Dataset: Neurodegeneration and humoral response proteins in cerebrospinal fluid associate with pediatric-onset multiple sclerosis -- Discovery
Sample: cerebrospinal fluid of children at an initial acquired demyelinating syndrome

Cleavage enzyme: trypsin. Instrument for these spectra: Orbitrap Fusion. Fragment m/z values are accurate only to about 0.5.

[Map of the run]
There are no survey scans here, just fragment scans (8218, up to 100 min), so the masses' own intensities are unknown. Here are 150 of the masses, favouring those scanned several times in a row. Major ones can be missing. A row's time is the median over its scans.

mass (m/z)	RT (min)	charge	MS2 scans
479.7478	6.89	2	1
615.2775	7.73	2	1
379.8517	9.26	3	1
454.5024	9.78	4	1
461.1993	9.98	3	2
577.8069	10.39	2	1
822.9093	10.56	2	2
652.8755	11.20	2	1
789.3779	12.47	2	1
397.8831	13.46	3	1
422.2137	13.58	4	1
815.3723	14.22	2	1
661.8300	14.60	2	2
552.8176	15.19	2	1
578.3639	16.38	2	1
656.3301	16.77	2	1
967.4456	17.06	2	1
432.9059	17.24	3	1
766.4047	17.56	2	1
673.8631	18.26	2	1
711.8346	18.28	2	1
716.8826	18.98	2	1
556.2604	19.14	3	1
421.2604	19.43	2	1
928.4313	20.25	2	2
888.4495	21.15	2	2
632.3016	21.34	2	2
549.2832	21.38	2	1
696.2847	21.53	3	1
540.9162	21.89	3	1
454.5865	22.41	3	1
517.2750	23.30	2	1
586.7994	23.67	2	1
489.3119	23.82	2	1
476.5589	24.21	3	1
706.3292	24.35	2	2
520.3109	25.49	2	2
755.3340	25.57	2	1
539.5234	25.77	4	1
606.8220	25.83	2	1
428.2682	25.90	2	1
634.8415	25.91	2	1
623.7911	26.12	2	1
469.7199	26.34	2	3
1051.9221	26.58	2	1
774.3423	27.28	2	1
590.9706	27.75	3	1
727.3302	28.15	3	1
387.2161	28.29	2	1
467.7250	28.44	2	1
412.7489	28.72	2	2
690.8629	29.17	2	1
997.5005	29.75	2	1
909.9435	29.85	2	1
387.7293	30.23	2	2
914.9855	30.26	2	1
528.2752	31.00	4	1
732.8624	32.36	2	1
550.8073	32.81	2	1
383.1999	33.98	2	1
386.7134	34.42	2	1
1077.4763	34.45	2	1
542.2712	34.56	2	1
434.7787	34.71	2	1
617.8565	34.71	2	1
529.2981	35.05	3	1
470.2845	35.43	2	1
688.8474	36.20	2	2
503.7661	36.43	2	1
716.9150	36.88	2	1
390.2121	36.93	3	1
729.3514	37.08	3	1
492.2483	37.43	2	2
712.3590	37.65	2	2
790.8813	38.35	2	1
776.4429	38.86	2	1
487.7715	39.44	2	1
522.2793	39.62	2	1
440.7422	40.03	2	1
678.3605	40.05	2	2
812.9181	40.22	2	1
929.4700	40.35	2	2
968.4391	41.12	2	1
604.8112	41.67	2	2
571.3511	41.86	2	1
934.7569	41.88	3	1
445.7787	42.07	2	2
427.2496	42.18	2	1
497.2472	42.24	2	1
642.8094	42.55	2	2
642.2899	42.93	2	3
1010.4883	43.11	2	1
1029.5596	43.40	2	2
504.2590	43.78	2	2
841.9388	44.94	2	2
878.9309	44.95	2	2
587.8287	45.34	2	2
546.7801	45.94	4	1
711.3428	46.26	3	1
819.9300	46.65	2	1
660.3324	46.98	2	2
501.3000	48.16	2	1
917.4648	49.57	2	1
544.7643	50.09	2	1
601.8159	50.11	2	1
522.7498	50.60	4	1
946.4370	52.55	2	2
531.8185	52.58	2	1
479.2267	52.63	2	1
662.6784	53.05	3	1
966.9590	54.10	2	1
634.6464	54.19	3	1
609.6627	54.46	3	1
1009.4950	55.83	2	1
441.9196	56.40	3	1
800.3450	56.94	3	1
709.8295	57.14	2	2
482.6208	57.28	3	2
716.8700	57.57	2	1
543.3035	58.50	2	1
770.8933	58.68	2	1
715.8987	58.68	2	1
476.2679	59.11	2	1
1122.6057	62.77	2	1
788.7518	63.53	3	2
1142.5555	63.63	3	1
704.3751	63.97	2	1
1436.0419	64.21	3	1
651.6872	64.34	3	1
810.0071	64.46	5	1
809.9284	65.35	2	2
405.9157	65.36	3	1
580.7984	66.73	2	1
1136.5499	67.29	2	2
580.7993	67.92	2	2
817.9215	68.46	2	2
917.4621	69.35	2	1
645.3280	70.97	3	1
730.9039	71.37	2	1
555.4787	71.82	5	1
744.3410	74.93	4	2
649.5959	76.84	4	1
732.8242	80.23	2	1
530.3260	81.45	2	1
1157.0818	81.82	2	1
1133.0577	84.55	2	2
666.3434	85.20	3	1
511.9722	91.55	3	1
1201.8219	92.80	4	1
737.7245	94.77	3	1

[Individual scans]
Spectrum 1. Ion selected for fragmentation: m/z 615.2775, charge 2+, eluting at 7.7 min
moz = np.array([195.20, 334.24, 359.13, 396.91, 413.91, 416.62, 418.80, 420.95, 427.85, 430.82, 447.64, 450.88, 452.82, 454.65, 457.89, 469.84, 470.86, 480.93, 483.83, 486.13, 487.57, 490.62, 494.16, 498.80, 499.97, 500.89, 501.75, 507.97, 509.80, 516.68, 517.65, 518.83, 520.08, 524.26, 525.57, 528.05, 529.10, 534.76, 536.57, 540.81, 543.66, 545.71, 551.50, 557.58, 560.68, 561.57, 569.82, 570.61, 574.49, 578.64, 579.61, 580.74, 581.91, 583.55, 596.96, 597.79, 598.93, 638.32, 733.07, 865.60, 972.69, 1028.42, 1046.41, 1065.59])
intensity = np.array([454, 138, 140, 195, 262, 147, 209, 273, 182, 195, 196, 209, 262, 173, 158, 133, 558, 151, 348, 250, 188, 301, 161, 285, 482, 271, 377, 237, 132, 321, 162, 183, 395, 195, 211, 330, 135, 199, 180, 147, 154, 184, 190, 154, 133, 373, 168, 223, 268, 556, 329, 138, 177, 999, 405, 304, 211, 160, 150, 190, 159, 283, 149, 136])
Suggested sequence: HGGLYHENM[Oxidation]R
Assignment confidence: fairly confident
Identified fragments: 195.20 -> b2, 528.05 -> b5 or b9++

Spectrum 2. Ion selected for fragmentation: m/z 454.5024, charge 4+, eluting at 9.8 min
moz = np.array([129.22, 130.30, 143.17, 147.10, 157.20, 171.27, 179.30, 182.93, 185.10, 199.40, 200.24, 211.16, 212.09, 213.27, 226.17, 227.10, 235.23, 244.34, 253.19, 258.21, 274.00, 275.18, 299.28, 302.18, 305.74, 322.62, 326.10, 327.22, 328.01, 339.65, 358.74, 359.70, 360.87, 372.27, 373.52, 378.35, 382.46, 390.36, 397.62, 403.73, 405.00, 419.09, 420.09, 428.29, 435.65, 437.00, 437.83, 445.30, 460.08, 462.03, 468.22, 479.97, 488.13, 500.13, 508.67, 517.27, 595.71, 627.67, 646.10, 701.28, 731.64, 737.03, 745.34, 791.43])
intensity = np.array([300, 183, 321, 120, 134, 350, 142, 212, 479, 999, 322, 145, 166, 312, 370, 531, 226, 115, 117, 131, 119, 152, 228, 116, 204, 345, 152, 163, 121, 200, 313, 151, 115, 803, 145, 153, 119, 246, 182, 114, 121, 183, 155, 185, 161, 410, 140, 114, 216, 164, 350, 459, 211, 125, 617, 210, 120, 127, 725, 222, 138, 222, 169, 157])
Suggested sequence: LLVAQTSSPHSGHKPQK
Assignment confidence: confident
Identified fragments: 147.10 -> y1, 227.10 -> b2, 275.18 -> y2, 326.10 -> b3, 372.27 -> y3, 460.08 -> y8++, 508.67 -> y9++, 646.10 -> y12++, 745.34 -> y14++

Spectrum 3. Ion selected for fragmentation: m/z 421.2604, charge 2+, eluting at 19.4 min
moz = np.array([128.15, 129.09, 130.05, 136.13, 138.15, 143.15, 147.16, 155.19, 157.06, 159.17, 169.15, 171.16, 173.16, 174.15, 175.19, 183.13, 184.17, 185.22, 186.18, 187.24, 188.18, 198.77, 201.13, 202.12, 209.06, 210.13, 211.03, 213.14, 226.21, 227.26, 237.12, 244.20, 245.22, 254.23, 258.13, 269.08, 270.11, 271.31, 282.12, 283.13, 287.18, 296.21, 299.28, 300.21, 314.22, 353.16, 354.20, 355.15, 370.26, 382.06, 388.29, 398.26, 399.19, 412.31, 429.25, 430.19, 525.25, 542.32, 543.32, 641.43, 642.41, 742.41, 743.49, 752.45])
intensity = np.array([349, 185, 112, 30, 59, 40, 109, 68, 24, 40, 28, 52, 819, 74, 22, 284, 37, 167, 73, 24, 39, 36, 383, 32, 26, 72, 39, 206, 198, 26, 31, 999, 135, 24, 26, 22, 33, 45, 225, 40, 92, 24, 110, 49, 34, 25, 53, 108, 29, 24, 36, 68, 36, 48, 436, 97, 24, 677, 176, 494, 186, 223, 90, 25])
Suggested sequence: VTVLGQPK
Assignment confidence: confident
Identified fragments: 147.16 -> y1, 173.16 -> a2, 183.13 -> b2-H2O, 201.13 -> b2, 226.21 -> y2-H2O, 244.20 -> y2, 282.12 -> b3-H2O, 300.21 -> b3, 354.20 -> y3-H2O, 355.15 -> y3-NH3, 429.25 -> y4, 430.19 -> y4 isotope, 542.32 -> y5, 543.32 -> y5 isotope, 641.43 -> y6, 642.41 -> y6 isotope, 742.41 -> y7, 743.49 -> y7 isotope

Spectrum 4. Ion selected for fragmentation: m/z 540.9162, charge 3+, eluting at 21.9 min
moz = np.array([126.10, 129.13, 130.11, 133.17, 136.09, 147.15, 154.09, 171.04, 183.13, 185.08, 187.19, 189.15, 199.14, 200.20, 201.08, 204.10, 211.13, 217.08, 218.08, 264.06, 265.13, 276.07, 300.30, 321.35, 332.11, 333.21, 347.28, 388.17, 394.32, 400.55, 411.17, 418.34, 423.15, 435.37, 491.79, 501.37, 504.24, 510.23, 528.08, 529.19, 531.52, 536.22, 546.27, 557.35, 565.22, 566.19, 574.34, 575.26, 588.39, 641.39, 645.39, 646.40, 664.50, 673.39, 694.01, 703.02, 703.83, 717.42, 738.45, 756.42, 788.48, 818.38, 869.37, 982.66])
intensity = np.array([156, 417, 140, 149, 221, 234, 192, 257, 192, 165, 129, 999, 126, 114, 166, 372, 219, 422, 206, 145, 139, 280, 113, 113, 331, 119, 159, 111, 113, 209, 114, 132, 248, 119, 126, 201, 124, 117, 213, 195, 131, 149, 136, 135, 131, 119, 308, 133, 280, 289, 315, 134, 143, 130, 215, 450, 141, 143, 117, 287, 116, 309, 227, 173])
Suggested sequence: SEDC[Carbamidomethyl]FILDHGKDGK
Assignment confidence: confident
Identified fragments: 129.13 -> y1-H2O, 147.15 -> y1, 189.15 -> a2, 204.10 -> y2, 217.08 -> b2, 321.35 -> y6++, 332.11 -> b3, 435.37 -> y8++, 491.79 -> y9++, 504.24 -> y5, 565.22 -> y10++, 641.39 -> y6, 645.39 -> y11++, 703.02 -> y12++, 756.42 -> y7, 869.37 -> y8, 982.66 -> y9

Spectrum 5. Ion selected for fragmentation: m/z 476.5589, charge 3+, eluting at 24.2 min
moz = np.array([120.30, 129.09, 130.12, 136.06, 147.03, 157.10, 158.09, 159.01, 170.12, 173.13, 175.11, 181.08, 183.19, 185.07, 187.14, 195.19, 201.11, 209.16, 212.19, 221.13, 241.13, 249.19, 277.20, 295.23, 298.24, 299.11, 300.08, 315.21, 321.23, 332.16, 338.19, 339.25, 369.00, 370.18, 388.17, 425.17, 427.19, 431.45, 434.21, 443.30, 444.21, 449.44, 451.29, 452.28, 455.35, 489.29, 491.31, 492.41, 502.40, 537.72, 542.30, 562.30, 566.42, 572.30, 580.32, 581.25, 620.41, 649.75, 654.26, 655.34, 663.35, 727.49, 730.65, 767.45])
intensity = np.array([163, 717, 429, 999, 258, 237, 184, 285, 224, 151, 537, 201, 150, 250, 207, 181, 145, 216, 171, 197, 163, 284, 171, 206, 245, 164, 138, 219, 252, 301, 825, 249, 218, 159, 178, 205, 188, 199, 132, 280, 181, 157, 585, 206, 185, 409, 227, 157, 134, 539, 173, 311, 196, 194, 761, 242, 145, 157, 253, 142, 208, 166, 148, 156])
Suggested sequence: KWQEEM[Oxidation]ELYR
Assignment confidence: confident
Identified fragments: 136.06 -> immonium Y, 157.10 -> y1-H2O, 159.01 -> immonium W, 175.11 -> y1, 315.21 -> b2, 338.19 -> y2, 425.17 -> b6++ or b3-H2O, 443.30 -> b3, 451.29 -> y3, 452.28 -> y3 isotope, 489.29 -> b7++, 562.30 -> y4-H2O, 572.30 -> b4, 580.32 -> y4, 581.25 -> y4 isotope

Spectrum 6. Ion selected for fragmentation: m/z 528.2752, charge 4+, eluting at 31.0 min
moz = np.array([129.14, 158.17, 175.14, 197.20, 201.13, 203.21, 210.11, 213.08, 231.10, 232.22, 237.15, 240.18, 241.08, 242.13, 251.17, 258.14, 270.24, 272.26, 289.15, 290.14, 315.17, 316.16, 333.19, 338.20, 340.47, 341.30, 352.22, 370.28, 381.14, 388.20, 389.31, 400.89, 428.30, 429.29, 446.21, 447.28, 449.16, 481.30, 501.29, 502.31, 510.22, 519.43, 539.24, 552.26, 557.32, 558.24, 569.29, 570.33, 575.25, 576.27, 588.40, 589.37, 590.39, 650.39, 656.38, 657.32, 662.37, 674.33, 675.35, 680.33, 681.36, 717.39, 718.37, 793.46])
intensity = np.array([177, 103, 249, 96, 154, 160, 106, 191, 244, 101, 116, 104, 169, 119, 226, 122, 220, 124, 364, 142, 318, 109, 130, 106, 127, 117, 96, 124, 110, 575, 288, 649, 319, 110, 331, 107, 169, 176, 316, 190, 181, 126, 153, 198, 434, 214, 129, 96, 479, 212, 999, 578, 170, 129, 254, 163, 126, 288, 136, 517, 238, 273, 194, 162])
Suggested sequence: LHTEAQIQEEGTVVELTGR
Assignment confidence: confident
Identified fragments: 175.14 -> y1, 241.08 -> b4++, 251.17 -> b2, 315.17 -> y3-H2O, 333.19 -> y3, 352.22 -> b3, 446.21 -> y4, 447.28 -> y4 isotope, 481.30 -> b4, 552.26 -> b5, 557.32 -> y5-H2O, 575.25 -> y5, 576.27 -> y5 isotope, 656.38 -> y6-H2O, 674.33 -> y6, 675.35 -> y6 isotope, 680.33 -> b6, 681.36 -> b6 isotope, 793.46 -> b7

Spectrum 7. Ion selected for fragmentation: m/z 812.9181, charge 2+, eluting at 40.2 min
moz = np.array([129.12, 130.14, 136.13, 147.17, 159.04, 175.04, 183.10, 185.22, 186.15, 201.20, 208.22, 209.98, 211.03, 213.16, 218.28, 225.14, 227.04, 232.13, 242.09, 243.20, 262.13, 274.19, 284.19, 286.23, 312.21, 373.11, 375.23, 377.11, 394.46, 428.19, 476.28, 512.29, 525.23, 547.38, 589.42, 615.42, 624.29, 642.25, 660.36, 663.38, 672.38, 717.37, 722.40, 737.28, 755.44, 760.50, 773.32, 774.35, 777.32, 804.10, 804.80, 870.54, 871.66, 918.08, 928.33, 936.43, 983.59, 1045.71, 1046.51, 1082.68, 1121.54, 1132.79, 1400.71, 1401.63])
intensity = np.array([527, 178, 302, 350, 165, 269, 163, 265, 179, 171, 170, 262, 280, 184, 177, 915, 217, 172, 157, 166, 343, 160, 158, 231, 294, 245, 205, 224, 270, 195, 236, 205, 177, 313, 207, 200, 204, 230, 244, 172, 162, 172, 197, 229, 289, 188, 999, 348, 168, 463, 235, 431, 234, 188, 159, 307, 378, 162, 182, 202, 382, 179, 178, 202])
Suggested sequence: SHSSGSVLPLGELEGR
Assignment confidence: confident
Identified fragments: 175.04 -> y1, 225.14 -> b2, 232.13 -> y2, 284.19 -> a3, 312.21 -> b3, 428.19 -> a5, 525.23 -> b6-H2O, 624.29 -> b7-H2O, 642.25 -> b7, 660.36 -> y6, 755.44 -> b8, 773.32 -> y7, 774.35 -> y7 isotope, 804.10 -> prec-H2O++, 870.54 -> y8, 871.66 -> y8 isotope, 983.59 -> y9, 1082.68 -> y10, 1400.71 -> y14

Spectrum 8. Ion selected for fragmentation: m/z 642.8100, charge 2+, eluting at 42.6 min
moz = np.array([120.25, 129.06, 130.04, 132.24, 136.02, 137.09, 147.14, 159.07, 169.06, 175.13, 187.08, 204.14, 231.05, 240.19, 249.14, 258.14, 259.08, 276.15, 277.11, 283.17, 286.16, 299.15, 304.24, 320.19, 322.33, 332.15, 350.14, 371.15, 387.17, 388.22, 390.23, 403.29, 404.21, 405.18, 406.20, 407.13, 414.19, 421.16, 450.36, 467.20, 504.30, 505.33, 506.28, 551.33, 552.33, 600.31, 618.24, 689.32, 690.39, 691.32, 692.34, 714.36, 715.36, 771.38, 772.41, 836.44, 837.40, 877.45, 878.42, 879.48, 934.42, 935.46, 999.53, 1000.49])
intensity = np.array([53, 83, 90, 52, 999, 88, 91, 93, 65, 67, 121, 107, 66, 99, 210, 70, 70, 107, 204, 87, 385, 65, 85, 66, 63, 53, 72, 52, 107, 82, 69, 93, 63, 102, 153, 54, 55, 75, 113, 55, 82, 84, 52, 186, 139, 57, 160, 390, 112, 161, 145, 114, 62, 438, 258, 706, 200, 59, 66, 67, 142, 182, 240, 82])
Suggested sequence: GDLYFANVEEK
Assignment confidence: confident
Identified fragments: 129.06 -> y1-H2O, 130.04 -> y1-NH3, 136.02 -> immonium Y, 147.14 -> y1, 259.08 -> y2-NH3, 276.15 -> y2, 286.16 -> b3, 387.17 -> y3-H2O, 405.18 -> y3, 421.16 -> a4, 504.30 -> y4, 600.31 -> y5-H2O, 618.24 -> y5, 689.32 -> y6, 690.39 -> y6 isotope, 836.44 -> y7, 837.40 -> y7 isotope, 999.53 -> y8, 1000.49 -> y8 isotope

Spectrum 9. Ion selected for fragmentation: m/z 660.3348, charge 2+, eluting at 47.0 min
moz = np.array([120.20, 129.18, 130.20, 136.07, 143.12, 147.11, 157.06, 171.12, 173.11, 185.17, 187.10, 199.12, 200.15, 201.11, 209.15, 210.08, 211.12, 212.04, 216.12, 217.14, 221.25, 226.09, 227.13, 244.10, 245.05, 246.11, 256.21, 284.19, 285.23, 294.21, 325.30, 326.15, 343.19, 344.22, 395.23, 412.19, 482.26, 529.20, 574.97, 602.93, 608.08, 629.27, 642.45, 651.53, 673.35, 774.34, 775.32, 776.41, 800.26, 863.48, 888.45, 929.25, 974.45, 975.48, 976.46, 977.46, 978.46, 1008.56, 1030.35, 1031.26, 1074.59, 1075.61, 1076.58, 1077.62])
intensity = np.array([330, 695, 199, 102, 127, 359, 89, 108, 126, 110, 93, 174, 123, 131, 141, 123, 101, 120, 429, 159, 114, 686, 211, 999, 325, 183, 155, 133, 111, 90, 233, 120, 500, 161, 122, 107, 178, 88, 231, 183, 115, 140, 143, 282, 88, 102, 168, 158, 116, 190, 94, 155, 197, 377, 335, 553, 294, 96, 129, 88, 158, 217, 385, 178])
Suggested sequence: DKVNSFFSTFK
Assignment confidence: confident
Identified fragments: 120.20 -> immonium F, 129.18 -> y1-H2O, 147.11 -> y1, 216.12 -> a2, 226.09 -> b2-H2O, 244.10 -> b2, 294.21 -> y2, 343.19 -> b3, 395.23 -> y3, 482.26 -> y4, 602.93 -> y10++, 629.27 -> y5, 651.53 -> prec-H2O++, 673.35 -> b6-H2O, 776.41 -> y6, 863.48 -> y7, 977.46 -> y8, 978.46 -> y8 isotope, 1008.56 -> b9-H2O, 1076.58 -> y9, 1077.62 -> y9 isotope

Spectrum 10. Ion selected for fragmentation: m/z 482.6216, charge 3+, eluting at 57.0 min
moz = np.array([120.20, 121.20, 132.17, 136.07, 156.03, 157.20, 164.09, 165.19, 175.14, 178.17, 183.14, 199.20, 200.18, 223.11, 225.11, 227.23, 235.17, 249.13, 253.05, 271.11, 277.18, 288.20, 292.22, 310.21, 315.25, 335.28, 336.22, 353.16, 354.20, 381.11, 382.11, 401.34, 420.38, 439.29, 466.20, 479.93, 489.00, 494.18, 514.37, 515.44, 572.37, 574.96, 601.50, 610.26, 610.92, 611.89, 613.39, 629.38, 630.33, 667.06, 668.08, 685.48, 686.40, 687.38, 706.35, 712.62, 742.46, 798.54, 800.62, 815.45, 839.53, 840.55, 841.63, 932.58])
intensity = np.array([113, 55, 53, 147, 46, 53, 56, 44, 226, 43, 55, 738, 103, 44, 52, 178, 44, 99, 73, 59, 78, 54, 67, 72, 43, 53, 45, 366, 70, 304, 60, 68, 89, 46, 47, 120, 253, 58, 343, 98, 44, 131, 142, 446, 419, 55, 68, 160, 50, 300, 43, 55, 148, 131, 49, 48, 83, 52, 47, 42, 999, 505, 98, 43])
Suggested sequence: LLAGDHPIDLLLR
Assignment confidence: confident
Identified fragments: 175.14 -> y1, 199.20 -> a2, 227.23 -> b2, 288.20 -> y2, 315.25 -> y5++, 353.16 -> b7++, 401.34 -> y3, 420.38 -> y7++, 479.93 -> y8-H2O++, 489.00 -> y8++, 514.37 -> y4, 515.44 -> y4 isotope, 574.96 -> y10++, 601.50 -> y11-H2O++, 610.26 -> y11++, 629.38 -> y5, 630.33 -> y5 isotope, 667.06 -> y12++, 686.40 -> b7-H2O, 742.46 -> y6, 839.53 -> y7, 840.55 -> y7 isotope, 932.58 -> b9

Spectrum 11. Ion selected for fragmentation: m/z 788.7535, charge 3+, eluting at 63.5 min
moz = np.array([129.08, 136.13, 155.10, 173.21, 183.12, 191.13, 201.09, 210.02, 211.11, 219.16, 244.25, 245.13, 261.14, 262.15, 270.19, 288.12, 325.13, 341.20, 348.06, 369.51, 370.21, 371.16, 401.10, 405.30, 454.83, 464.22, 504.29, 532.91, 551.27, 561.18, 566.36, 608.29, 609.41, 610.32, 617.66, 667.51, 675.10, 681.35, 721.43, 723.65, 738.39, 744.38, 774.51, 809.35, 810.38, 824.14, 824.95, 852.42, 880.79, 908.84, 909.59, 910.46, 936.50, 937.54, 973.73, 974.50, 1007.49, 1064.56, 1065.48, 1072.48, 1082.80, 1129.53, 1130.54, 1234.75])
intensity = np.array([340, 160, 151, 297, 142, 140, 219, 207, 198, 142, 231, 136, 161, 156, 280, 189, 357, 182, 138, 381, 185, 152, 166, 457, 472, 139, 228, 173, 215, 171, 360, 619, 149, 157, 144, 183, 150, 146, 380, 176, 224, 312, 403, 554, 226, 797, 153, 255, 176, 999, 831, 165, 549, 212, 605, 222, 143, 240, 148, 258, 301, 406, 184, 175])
Suggested sequence: EASMEGIVTIVGLKPETTYAVR
Assignment confidence: confident
Identified fragments: 136.13 -> immonium Y, 173.21 -> y3++ or a2, 183.12 -> b2-H2O, 201.09 -> b2, 270.19 -> b3-H2O, 288.12 -> b3, 401.10 -> b4-H2O, 532.91 -> y9++, 667.51 -> y12++, 774.51 -> y14++, 824.14 -> y15++, 880.79 -> y16++, 908.84 -> y17++, 936.50 -> y8, 937.54 -> y8 isotope, 973.73 -> y18++, 1064.56 -> y9, 1065.48 -> y9 isotope, 1082.80 -> y20++, 1234.75 -> y11

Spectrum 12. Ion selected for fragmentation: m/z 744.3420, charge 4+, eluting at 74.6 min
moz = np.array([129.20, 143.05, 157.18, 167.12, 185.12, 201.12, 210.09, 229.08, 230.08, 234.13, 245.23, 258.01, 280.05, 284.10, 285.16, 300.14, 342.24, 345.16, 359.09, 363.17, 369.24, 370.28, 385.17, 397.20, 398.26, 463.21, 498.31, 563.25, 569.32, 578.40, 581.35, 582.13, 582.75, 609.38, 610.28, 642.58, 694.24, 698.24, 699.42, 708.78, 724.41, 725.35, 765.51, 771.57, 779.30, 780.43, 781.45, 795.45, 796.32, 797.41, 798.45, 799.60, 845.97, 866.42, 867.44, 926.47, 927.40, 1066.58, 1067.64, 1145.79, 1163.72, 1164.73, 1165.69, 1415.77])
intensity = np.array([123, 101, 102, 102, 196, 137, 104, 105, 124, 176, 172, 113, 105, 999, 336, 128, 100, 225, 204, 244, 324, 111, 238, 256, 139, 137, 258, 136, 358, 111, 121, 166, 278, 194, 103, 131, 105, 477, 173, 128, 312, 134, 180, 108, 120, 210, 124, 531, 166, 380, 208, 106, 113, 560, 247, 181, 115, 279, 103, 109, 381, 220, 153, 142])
Suggested sequence: SHC[Carbamidomethyl]IAEVENDEMPADLPSLAADFVESK
Assignment confidence: confident
Identified fragments: 129.20 -> y1-H2O, 234.13 -> y2, 363.17 -> y3, 385.17 -> b3, 498.31 -> b4, 569.32 -> b5, 578.40 -> b10++, 609.38 -> y5, 610.28 -> y5 isotope, 698.24 -> b6, 699.42 -> b6 isotope, 724.41 -> y6, 725.35 -> y6 isotope, 771.57 -> y15-H2O++, 779.30 -> b7-H2O, 780.43 -> y15++, 795.45 -> y7, 796.32 -> y7 isotope, 797.41 -> b7, 798.45 -> b7 isotope, 845.97 -> y16++, 866.42 -> y8, 867.44 -> y8 isotope, 926.47 -> b8, 927.40 -> b8 isotope, 1066.58 -> y10, 1067.64 -> y10 isotope, 1163.72 -> y11, 1164.73 -> y11 isotope

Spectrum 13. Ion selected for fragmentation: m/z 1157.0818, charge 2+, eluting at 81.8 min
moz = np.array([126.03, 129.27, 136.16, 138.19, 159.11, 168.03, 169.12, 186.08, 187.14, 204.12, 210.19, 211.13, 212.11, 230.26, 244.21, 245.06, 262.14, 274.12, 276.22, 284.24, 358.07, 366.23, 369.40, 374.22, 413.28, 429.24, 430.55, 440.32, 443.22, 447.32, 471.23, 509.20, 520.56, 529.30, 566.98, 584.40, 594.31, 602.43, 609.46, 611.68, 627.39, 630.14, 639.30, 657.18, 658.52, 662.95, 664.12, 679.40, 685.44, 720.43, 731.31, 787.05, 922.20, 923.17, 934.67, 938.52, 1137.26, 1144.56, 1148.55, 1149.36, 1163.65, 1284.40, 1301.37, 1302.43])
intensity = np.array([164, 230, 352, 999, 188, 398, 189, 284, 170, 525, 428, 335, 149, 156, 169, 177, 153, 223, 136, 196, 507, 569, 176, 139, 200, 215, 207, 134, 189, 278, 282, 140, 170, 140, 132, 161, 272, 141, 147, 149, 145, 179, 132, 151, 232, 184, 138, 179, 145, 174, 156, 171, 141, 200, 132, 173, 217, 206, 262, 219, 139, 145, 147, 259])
Suggested sequence: EDLIWELLNQAQEHFGKDK
Assignment confidence: confident
Identified fragments: 159.11 -> immonium W, 244.21 -> y2-H2O, 245.06 -> b2, 262.14 -> y2, 358.07 -> b3, 429.24 -> y4-H2O, 443.22 -> a4, 447.32 -> y4, 471.23 -> b4, 594.31 -> y5, 639.30 -> b5-H2O, 657.18 -> b5, 731.31 -> y6, 922.20 -> y15++, 1301.37 -> y11

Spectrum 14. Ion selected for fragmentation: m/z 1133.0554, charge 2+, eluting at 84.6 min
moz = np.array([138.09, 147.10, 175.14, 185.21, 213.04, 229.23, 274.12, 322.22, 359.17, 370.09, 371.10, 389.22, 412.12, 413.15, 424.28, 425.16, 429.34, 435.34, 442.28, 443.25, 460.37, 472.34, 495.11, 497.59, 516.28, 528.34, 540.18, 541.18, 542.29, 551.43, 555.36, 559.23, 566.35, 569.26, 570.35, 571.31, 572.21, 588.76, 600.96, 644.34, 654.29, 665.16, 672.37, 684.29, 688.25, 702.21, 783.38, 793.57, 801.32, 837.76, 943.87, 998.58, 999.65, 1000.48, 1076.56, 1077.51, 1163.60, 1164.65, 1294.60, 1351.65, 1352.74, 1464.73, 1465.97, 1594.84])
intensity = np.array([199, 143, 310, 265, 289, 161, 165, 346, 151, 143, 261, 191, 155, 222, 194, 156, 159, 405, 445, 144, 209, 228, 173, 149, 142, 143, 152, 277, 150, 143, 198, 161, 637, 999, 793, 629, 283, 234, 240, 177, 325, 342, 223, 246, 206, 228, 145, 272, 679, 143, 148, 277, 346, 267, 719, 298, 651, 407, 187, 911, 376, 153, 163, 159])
Suggested sequence: IVEGSDAEIGMSPWQVMLFR
Assignment confidence: confident
Identified fragments: 175.14 -> y1, 185.21 -> a2, 213.04 -> b2, 322.22 -> y2, 435.34 -> y3, 566.35 -> y4, 644.34 -> a7, 654.29 -> b7-H2O, 672.37 -> b7, 783.38 -> b8-H2O, 793.57 -> y6, 801.32 -> b8, 1076.56 -> y8, 1077.51 -> y8 isotope, 1163.60 -> y9, 1164.65 -> y9 isotope, 1294.60 -> y10, 1351.65 -> y11, 1352.74 -> y11 isotope, 1464.73 -> y12

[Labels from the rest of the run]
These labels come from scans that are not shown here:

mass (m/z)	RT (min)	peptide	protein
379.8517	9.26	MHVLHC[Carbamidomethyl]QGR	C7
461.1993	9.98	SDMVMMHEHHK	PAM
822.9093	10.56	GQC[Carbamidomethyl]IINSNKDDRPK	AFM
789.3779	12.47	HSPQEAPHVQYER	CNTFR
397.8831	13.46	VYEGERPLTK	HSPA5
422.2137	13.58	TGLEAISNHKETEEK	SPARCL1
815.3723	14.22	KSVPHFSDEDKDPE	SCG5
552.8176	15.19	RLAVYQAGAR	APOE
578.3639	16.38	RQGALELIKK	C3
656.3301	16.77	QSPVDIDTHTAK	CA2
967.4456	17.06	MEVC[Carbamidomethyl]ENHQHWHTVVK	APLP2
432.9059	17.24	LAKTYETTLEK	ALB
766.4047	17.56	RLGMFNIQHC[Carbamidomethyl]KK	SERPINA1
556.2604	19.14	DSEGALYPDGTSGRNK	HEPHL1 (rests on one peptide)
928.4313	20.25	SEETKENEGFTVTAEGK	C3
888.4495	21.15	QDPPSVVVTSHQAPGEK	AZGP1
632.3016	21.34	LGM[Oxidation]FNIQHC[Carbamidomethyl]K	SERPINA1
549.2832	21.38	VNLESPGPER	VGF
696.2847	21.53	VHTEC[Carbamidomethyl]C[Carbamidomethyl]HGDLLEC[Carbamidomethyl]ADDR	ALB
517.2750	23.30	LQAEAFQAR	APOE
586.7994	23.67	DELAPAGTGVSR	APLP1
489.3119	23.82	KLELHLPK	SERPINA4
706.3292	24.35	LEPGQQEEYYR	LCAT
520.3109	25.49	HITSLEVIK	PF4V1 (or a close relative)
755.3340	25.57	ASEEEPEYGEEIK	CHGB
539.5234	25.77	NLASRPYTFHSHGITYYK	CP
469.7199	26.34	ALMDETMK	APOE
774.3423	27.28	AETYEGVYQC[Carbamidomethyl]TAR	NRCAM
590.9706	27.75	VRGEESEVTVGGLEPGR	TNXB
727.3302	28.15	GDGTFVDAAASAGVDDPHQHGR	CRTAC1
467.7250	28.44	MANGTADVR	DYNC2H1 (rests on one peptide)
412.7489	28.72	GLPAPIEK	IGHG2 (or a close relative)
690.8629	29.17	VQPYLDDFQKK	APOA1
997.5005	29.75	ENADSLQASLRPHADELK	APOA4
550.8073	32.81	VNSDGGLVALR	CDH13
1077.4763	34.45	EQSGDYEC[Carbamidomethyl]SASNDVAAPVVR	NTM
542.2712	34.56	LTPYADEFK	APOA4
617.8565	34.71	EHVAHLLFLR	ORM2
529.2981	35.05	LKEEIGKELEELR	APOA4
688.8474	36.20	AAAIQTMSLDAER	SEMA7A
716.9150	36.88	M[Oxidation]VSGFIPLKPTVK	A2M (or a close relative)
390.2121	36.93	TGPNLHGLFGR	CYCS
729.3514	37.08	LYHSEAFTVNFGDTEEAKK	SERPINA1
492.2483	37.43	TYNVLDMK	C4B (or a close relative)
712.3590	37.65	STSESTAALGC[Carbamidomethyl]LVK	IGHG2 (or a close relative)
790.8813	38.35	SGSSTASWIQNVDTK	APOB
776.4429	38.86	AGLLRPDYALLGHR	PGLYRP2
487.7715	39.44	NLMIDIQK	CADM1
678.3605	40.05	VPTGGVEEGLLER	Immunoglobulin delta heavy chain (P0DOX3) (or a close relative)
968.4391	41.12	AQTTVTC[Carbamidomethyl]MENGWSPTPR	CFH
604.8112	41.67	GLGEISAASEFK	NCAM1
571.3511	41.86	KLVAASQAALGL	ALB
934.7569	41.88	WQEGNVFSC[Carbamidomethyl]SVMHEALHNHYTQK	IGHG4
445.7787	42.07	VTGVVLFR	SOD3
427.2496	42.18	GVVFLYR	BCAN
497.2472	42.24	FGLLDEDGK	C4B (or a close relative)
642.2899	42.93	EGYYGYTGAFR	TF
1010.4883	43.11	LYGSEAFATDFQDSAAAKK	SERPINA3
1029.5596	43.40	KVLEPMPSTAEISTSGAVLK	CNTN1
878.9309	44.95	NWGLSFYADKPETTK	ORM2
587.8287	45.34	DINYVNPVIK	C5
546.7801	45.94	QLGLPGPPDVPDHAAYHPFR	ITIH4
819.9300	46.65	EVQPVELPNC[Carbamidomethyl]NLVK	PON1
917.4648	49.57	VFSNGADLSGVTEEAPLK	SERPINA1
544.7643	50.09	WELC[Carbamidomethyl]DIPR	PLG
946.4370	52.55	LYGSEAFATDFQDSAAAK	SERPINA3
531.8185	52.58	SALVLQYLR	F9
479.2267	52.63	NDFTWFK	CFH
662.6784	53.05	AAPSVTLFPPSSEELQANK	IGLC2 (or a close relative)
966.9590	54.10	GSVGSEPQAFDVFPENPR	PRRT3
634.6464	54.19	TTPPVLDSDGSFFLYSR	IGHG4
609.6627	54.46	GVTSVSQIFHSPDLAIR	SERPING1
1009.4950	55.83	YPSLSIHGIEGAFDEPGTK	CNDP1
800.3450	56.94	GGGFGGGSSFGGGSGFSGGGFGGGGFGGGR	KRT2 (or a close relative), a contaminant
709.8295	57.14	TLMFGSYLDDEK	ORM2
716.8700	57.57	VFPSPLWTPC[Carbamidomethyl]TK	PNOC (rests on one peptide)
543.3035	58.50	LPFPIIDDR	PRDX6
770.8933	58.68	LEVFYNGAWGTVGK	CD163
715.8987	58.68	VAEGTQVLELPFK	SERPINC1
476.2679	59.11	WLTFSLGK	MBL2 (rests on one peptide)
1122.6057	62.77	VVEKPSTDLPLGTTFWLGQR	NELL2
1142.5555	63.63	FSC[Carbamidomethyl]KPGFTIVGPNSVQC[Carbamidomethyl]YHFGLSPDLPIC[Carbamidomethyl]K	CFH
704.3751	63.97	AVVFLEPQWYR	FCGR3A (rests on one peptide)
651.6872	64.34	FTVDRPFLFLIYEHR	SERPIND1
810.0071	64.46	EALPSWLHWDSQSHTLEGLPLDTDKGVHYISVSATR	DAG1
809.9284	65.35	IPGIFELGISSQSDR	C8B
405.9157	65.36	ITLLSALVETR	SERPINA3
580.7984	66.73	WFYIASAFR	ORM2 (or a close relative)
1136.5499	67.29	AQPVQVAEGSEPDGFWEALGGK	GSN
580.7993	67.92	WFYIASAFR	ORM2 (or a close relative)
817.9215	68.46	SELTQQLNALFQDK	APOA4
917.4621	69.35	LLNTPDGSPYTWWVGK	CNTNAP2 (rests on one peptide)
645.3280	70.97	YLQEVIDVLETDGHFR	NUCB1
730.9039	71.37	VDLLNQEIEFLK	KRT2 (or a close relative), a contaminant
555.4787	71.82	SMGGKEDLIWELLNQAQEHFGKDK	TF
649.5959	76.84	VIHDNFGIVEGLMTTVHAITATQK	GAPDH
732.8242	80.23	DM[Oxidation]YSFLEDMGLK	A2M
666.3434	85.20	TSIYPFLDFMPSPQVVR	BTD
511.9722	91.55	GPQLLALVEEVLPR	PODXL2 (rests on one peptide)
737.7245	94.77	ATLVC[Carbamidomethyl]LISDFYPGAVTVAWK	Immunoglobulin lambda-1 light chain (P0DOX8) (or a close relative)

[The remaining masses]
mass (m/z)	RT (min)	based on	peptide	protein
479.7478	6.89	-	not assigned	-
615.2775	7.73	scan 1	HGGLYHENM[Oxidation]R	CFH
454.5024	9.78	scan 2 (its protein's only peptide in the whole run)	LLVAQTSSPHSGHKPQK	CDH4 (rests on one peptide)
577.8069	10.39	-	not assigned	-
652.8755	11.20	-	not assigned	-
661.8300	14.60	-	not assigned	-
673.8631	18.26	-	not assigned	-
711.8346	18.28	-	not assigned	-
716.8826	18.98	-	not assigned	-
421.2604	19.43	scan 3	VTVLGQPK	Immunoglobulin lambda-1 light chain (P0DOX8) (or a close relative)
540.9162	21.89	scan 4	SEDC[Carbamidomethyl]FILDHGKDGK	GSN
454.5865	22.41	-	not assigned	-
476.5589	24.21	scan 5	KWQEEM[Oxidation]ELYR	APOA1
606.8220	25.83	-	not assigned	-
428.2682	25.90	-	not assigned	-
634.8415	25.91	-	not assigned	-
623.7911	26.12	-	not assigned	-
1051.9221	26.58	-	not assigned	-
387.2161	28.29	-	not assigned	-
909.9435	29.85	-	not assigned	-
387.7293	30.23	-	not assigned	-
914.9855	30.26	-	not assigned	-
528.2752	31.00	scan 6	LHTEAQIQEEGTVVELTGR	A2M
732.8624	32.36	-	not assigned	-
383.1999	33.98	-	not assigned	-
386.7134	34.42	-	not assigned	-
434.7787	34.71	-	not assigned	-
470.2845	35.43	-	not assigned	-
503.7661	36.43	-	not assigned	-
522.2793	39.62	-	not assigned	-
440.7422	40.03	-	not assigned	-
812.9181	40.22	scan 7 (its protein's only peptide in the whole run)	SHSSGSVLPLGELEGR	CSF1 (rests on one peptide)
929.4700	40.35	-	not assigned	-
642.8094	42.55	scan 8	GDLYFANVEEK	CHL1
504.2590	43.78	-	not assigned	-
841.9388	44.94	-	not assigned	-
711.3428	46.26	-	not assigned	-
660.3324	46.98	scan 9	DKVNSFFSTFK	APOA4
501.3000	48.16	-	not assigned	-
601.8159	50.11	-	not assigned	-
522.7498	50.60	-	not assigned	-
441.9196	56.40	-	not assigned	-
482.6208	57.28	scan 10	LLAGDHPIDLLLR	SPARCL1
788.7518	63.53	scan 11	EASMEGIVTIVGLKPETTYAVR	NCAM1
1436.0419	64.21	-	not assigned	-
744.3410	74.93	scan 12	SHC[Carbamidomethyl]IAEVENDEMPADLPSLAADFVESK	ALB
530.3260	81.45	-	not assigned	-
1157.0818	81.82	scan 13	EDLIWELLNQAQEHFGKDK	TF
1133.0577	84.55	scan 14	IVEGSDAEIGMSPWQVMLFR	F2
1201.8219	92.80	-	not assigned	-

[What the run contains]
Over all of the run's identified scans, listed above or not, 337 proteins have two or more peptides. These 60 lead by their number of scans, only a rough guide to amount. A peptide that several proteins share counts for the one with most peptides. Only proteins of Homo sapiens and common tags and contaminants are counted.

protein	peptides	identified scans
Albumin (ALB, P02768)	81	1149
Alpha-2-macroglobulin (A2M, P01023)	75	247
Complement C3 (C3, P01024)	107	237
Serotransferrin (TF, P02787)	52	210
Apolipoprotein B-100 (APOB, P04114)	127	178
Hemoglobin subunit alpha (HBA1, P69905)	12	140
Hemoglobin subunit beta (HBB, P68871)	20	126
Immunoglobulin gamma-1 heavy chain (P0DOX5)	21	120
Alpha-1-antitrypsin (SERPINA1, P01009)	35	105
Fibronectin (FN1, P02751)	58	90
Complement C4-B (C4B, P0C0L5)	54	90
Haptoglobin (HP, P00738)	26	86
Apolipoprotein A-I (APOA1, P02647)	32	82
Ceruloplasmin (CP, P00450)	39	77
Immunoglobulin kappa light chain (P0DOX7) (or a close relative)	11	63
Immunoglobulin heavy constant gamma 2 (IGHG2, P01859)	11	62
Complement factor H (CFH, P08603)	42	61
Antithrombin-III (SERPINC1, P01008)	25	55
Complement C5 (C5, P01031)	41	54
Hemopexin (HPX, P02790)	23	53
Apolipoprotein E (APOE, P02649)	22	53
Secretogranin-1 (CHGB, P05060)	29	49
Cystatin-C (CST3, P01034)	11	49
Plasminogen (PLG, P00747)	33	48
Inter-alpha-trypsin inhibitor heavy chain H4 (ITIH4, Q14624)	31	44
Gelsolin (GSN, P06396)	26	44
SPARC-like protein 1 (SPARCL1, Q14515)	23	44
Immunoglobulin heavy constant mu (IGHM, P01871)	17	44
Prostaglandin-H2 D-isomerase (PTGDS, P41222)	6	42
Contactin-1 (CNTN1, Q12860)	31	39
Autotaxin (ENPP2, Q13822)	26	39
Apolipoprotein A-IV (APOA4, P06727)	25	39
Inter-alpha-trypsin inhibitor heavy chain H2 (ITIH2, P19823)	24	39
Immunoglobulin heavy constant alpha 1 (IGHA1, P01876)	13	39
Neural cell adhesion molecule L1-like protein (CHL1, O00533)	25	38
Alpha-1-antichymotrypsin (SERPINA3, P01011)	18	38
Vitamin D-binding protein (GC, P02774)	24	37
Complement factor B (CFB, P00751)	26	34
Clusterin (CLU, P10909)	19	33
Inter-alpha-trypsin inhibitor heavy chain H1 (ITIH1, P19827)	21	32
Keratin, type II cytoskeletal 1 (KRT1, P04264), a common contaminant	24	28
Neuronal cell adhesion molecule (NRCAM, Q92823)	21	28
Immunoglobulin heavy constant gamma 4 (IGHG4, P01861)	6	28
Alpha-1-acid glycoprotein 2 (ORM2, P19652)	9	26
Immunoglobulin lambda-1 light chain (P0DOX8) (or a close relative)	6	26
Calsyntenin-1 (CLSTN1, O94985)	21	25
Osteopontin (SPP1, P10451)	8	25
Alpha-1-acid glycoprotein 1 (ORM1, P02763)	7	25
Prothrombin (F2, P00734)	19	24
Zinc-alpha-2-glycoprotein (AZGP1, P25311)	17	24
Neural cell adhesion molecule 1 (NCAM1, P13591)	15	24
Plasma protease C1 inhibitor (SERPING1, P05155)	15	24
Amyloid-beta precursor protein (APP, P05067)	15	24
Angiotensinogen (AGT, P01019)	14	24
Complement C1s subcomponent (C1S, P09871)	19	23
Alpha-1B-glycoprotein (A1BG, P04217)	15	23
Afamin (AFM, P43652)	14	23
Complement component C7 (C7, P10643)	21	22
C4b-binding protein alpha chain (C4BPA, P04003)	18	22
Secretogranin-3 (SCG3, Q8WXD2)	13	22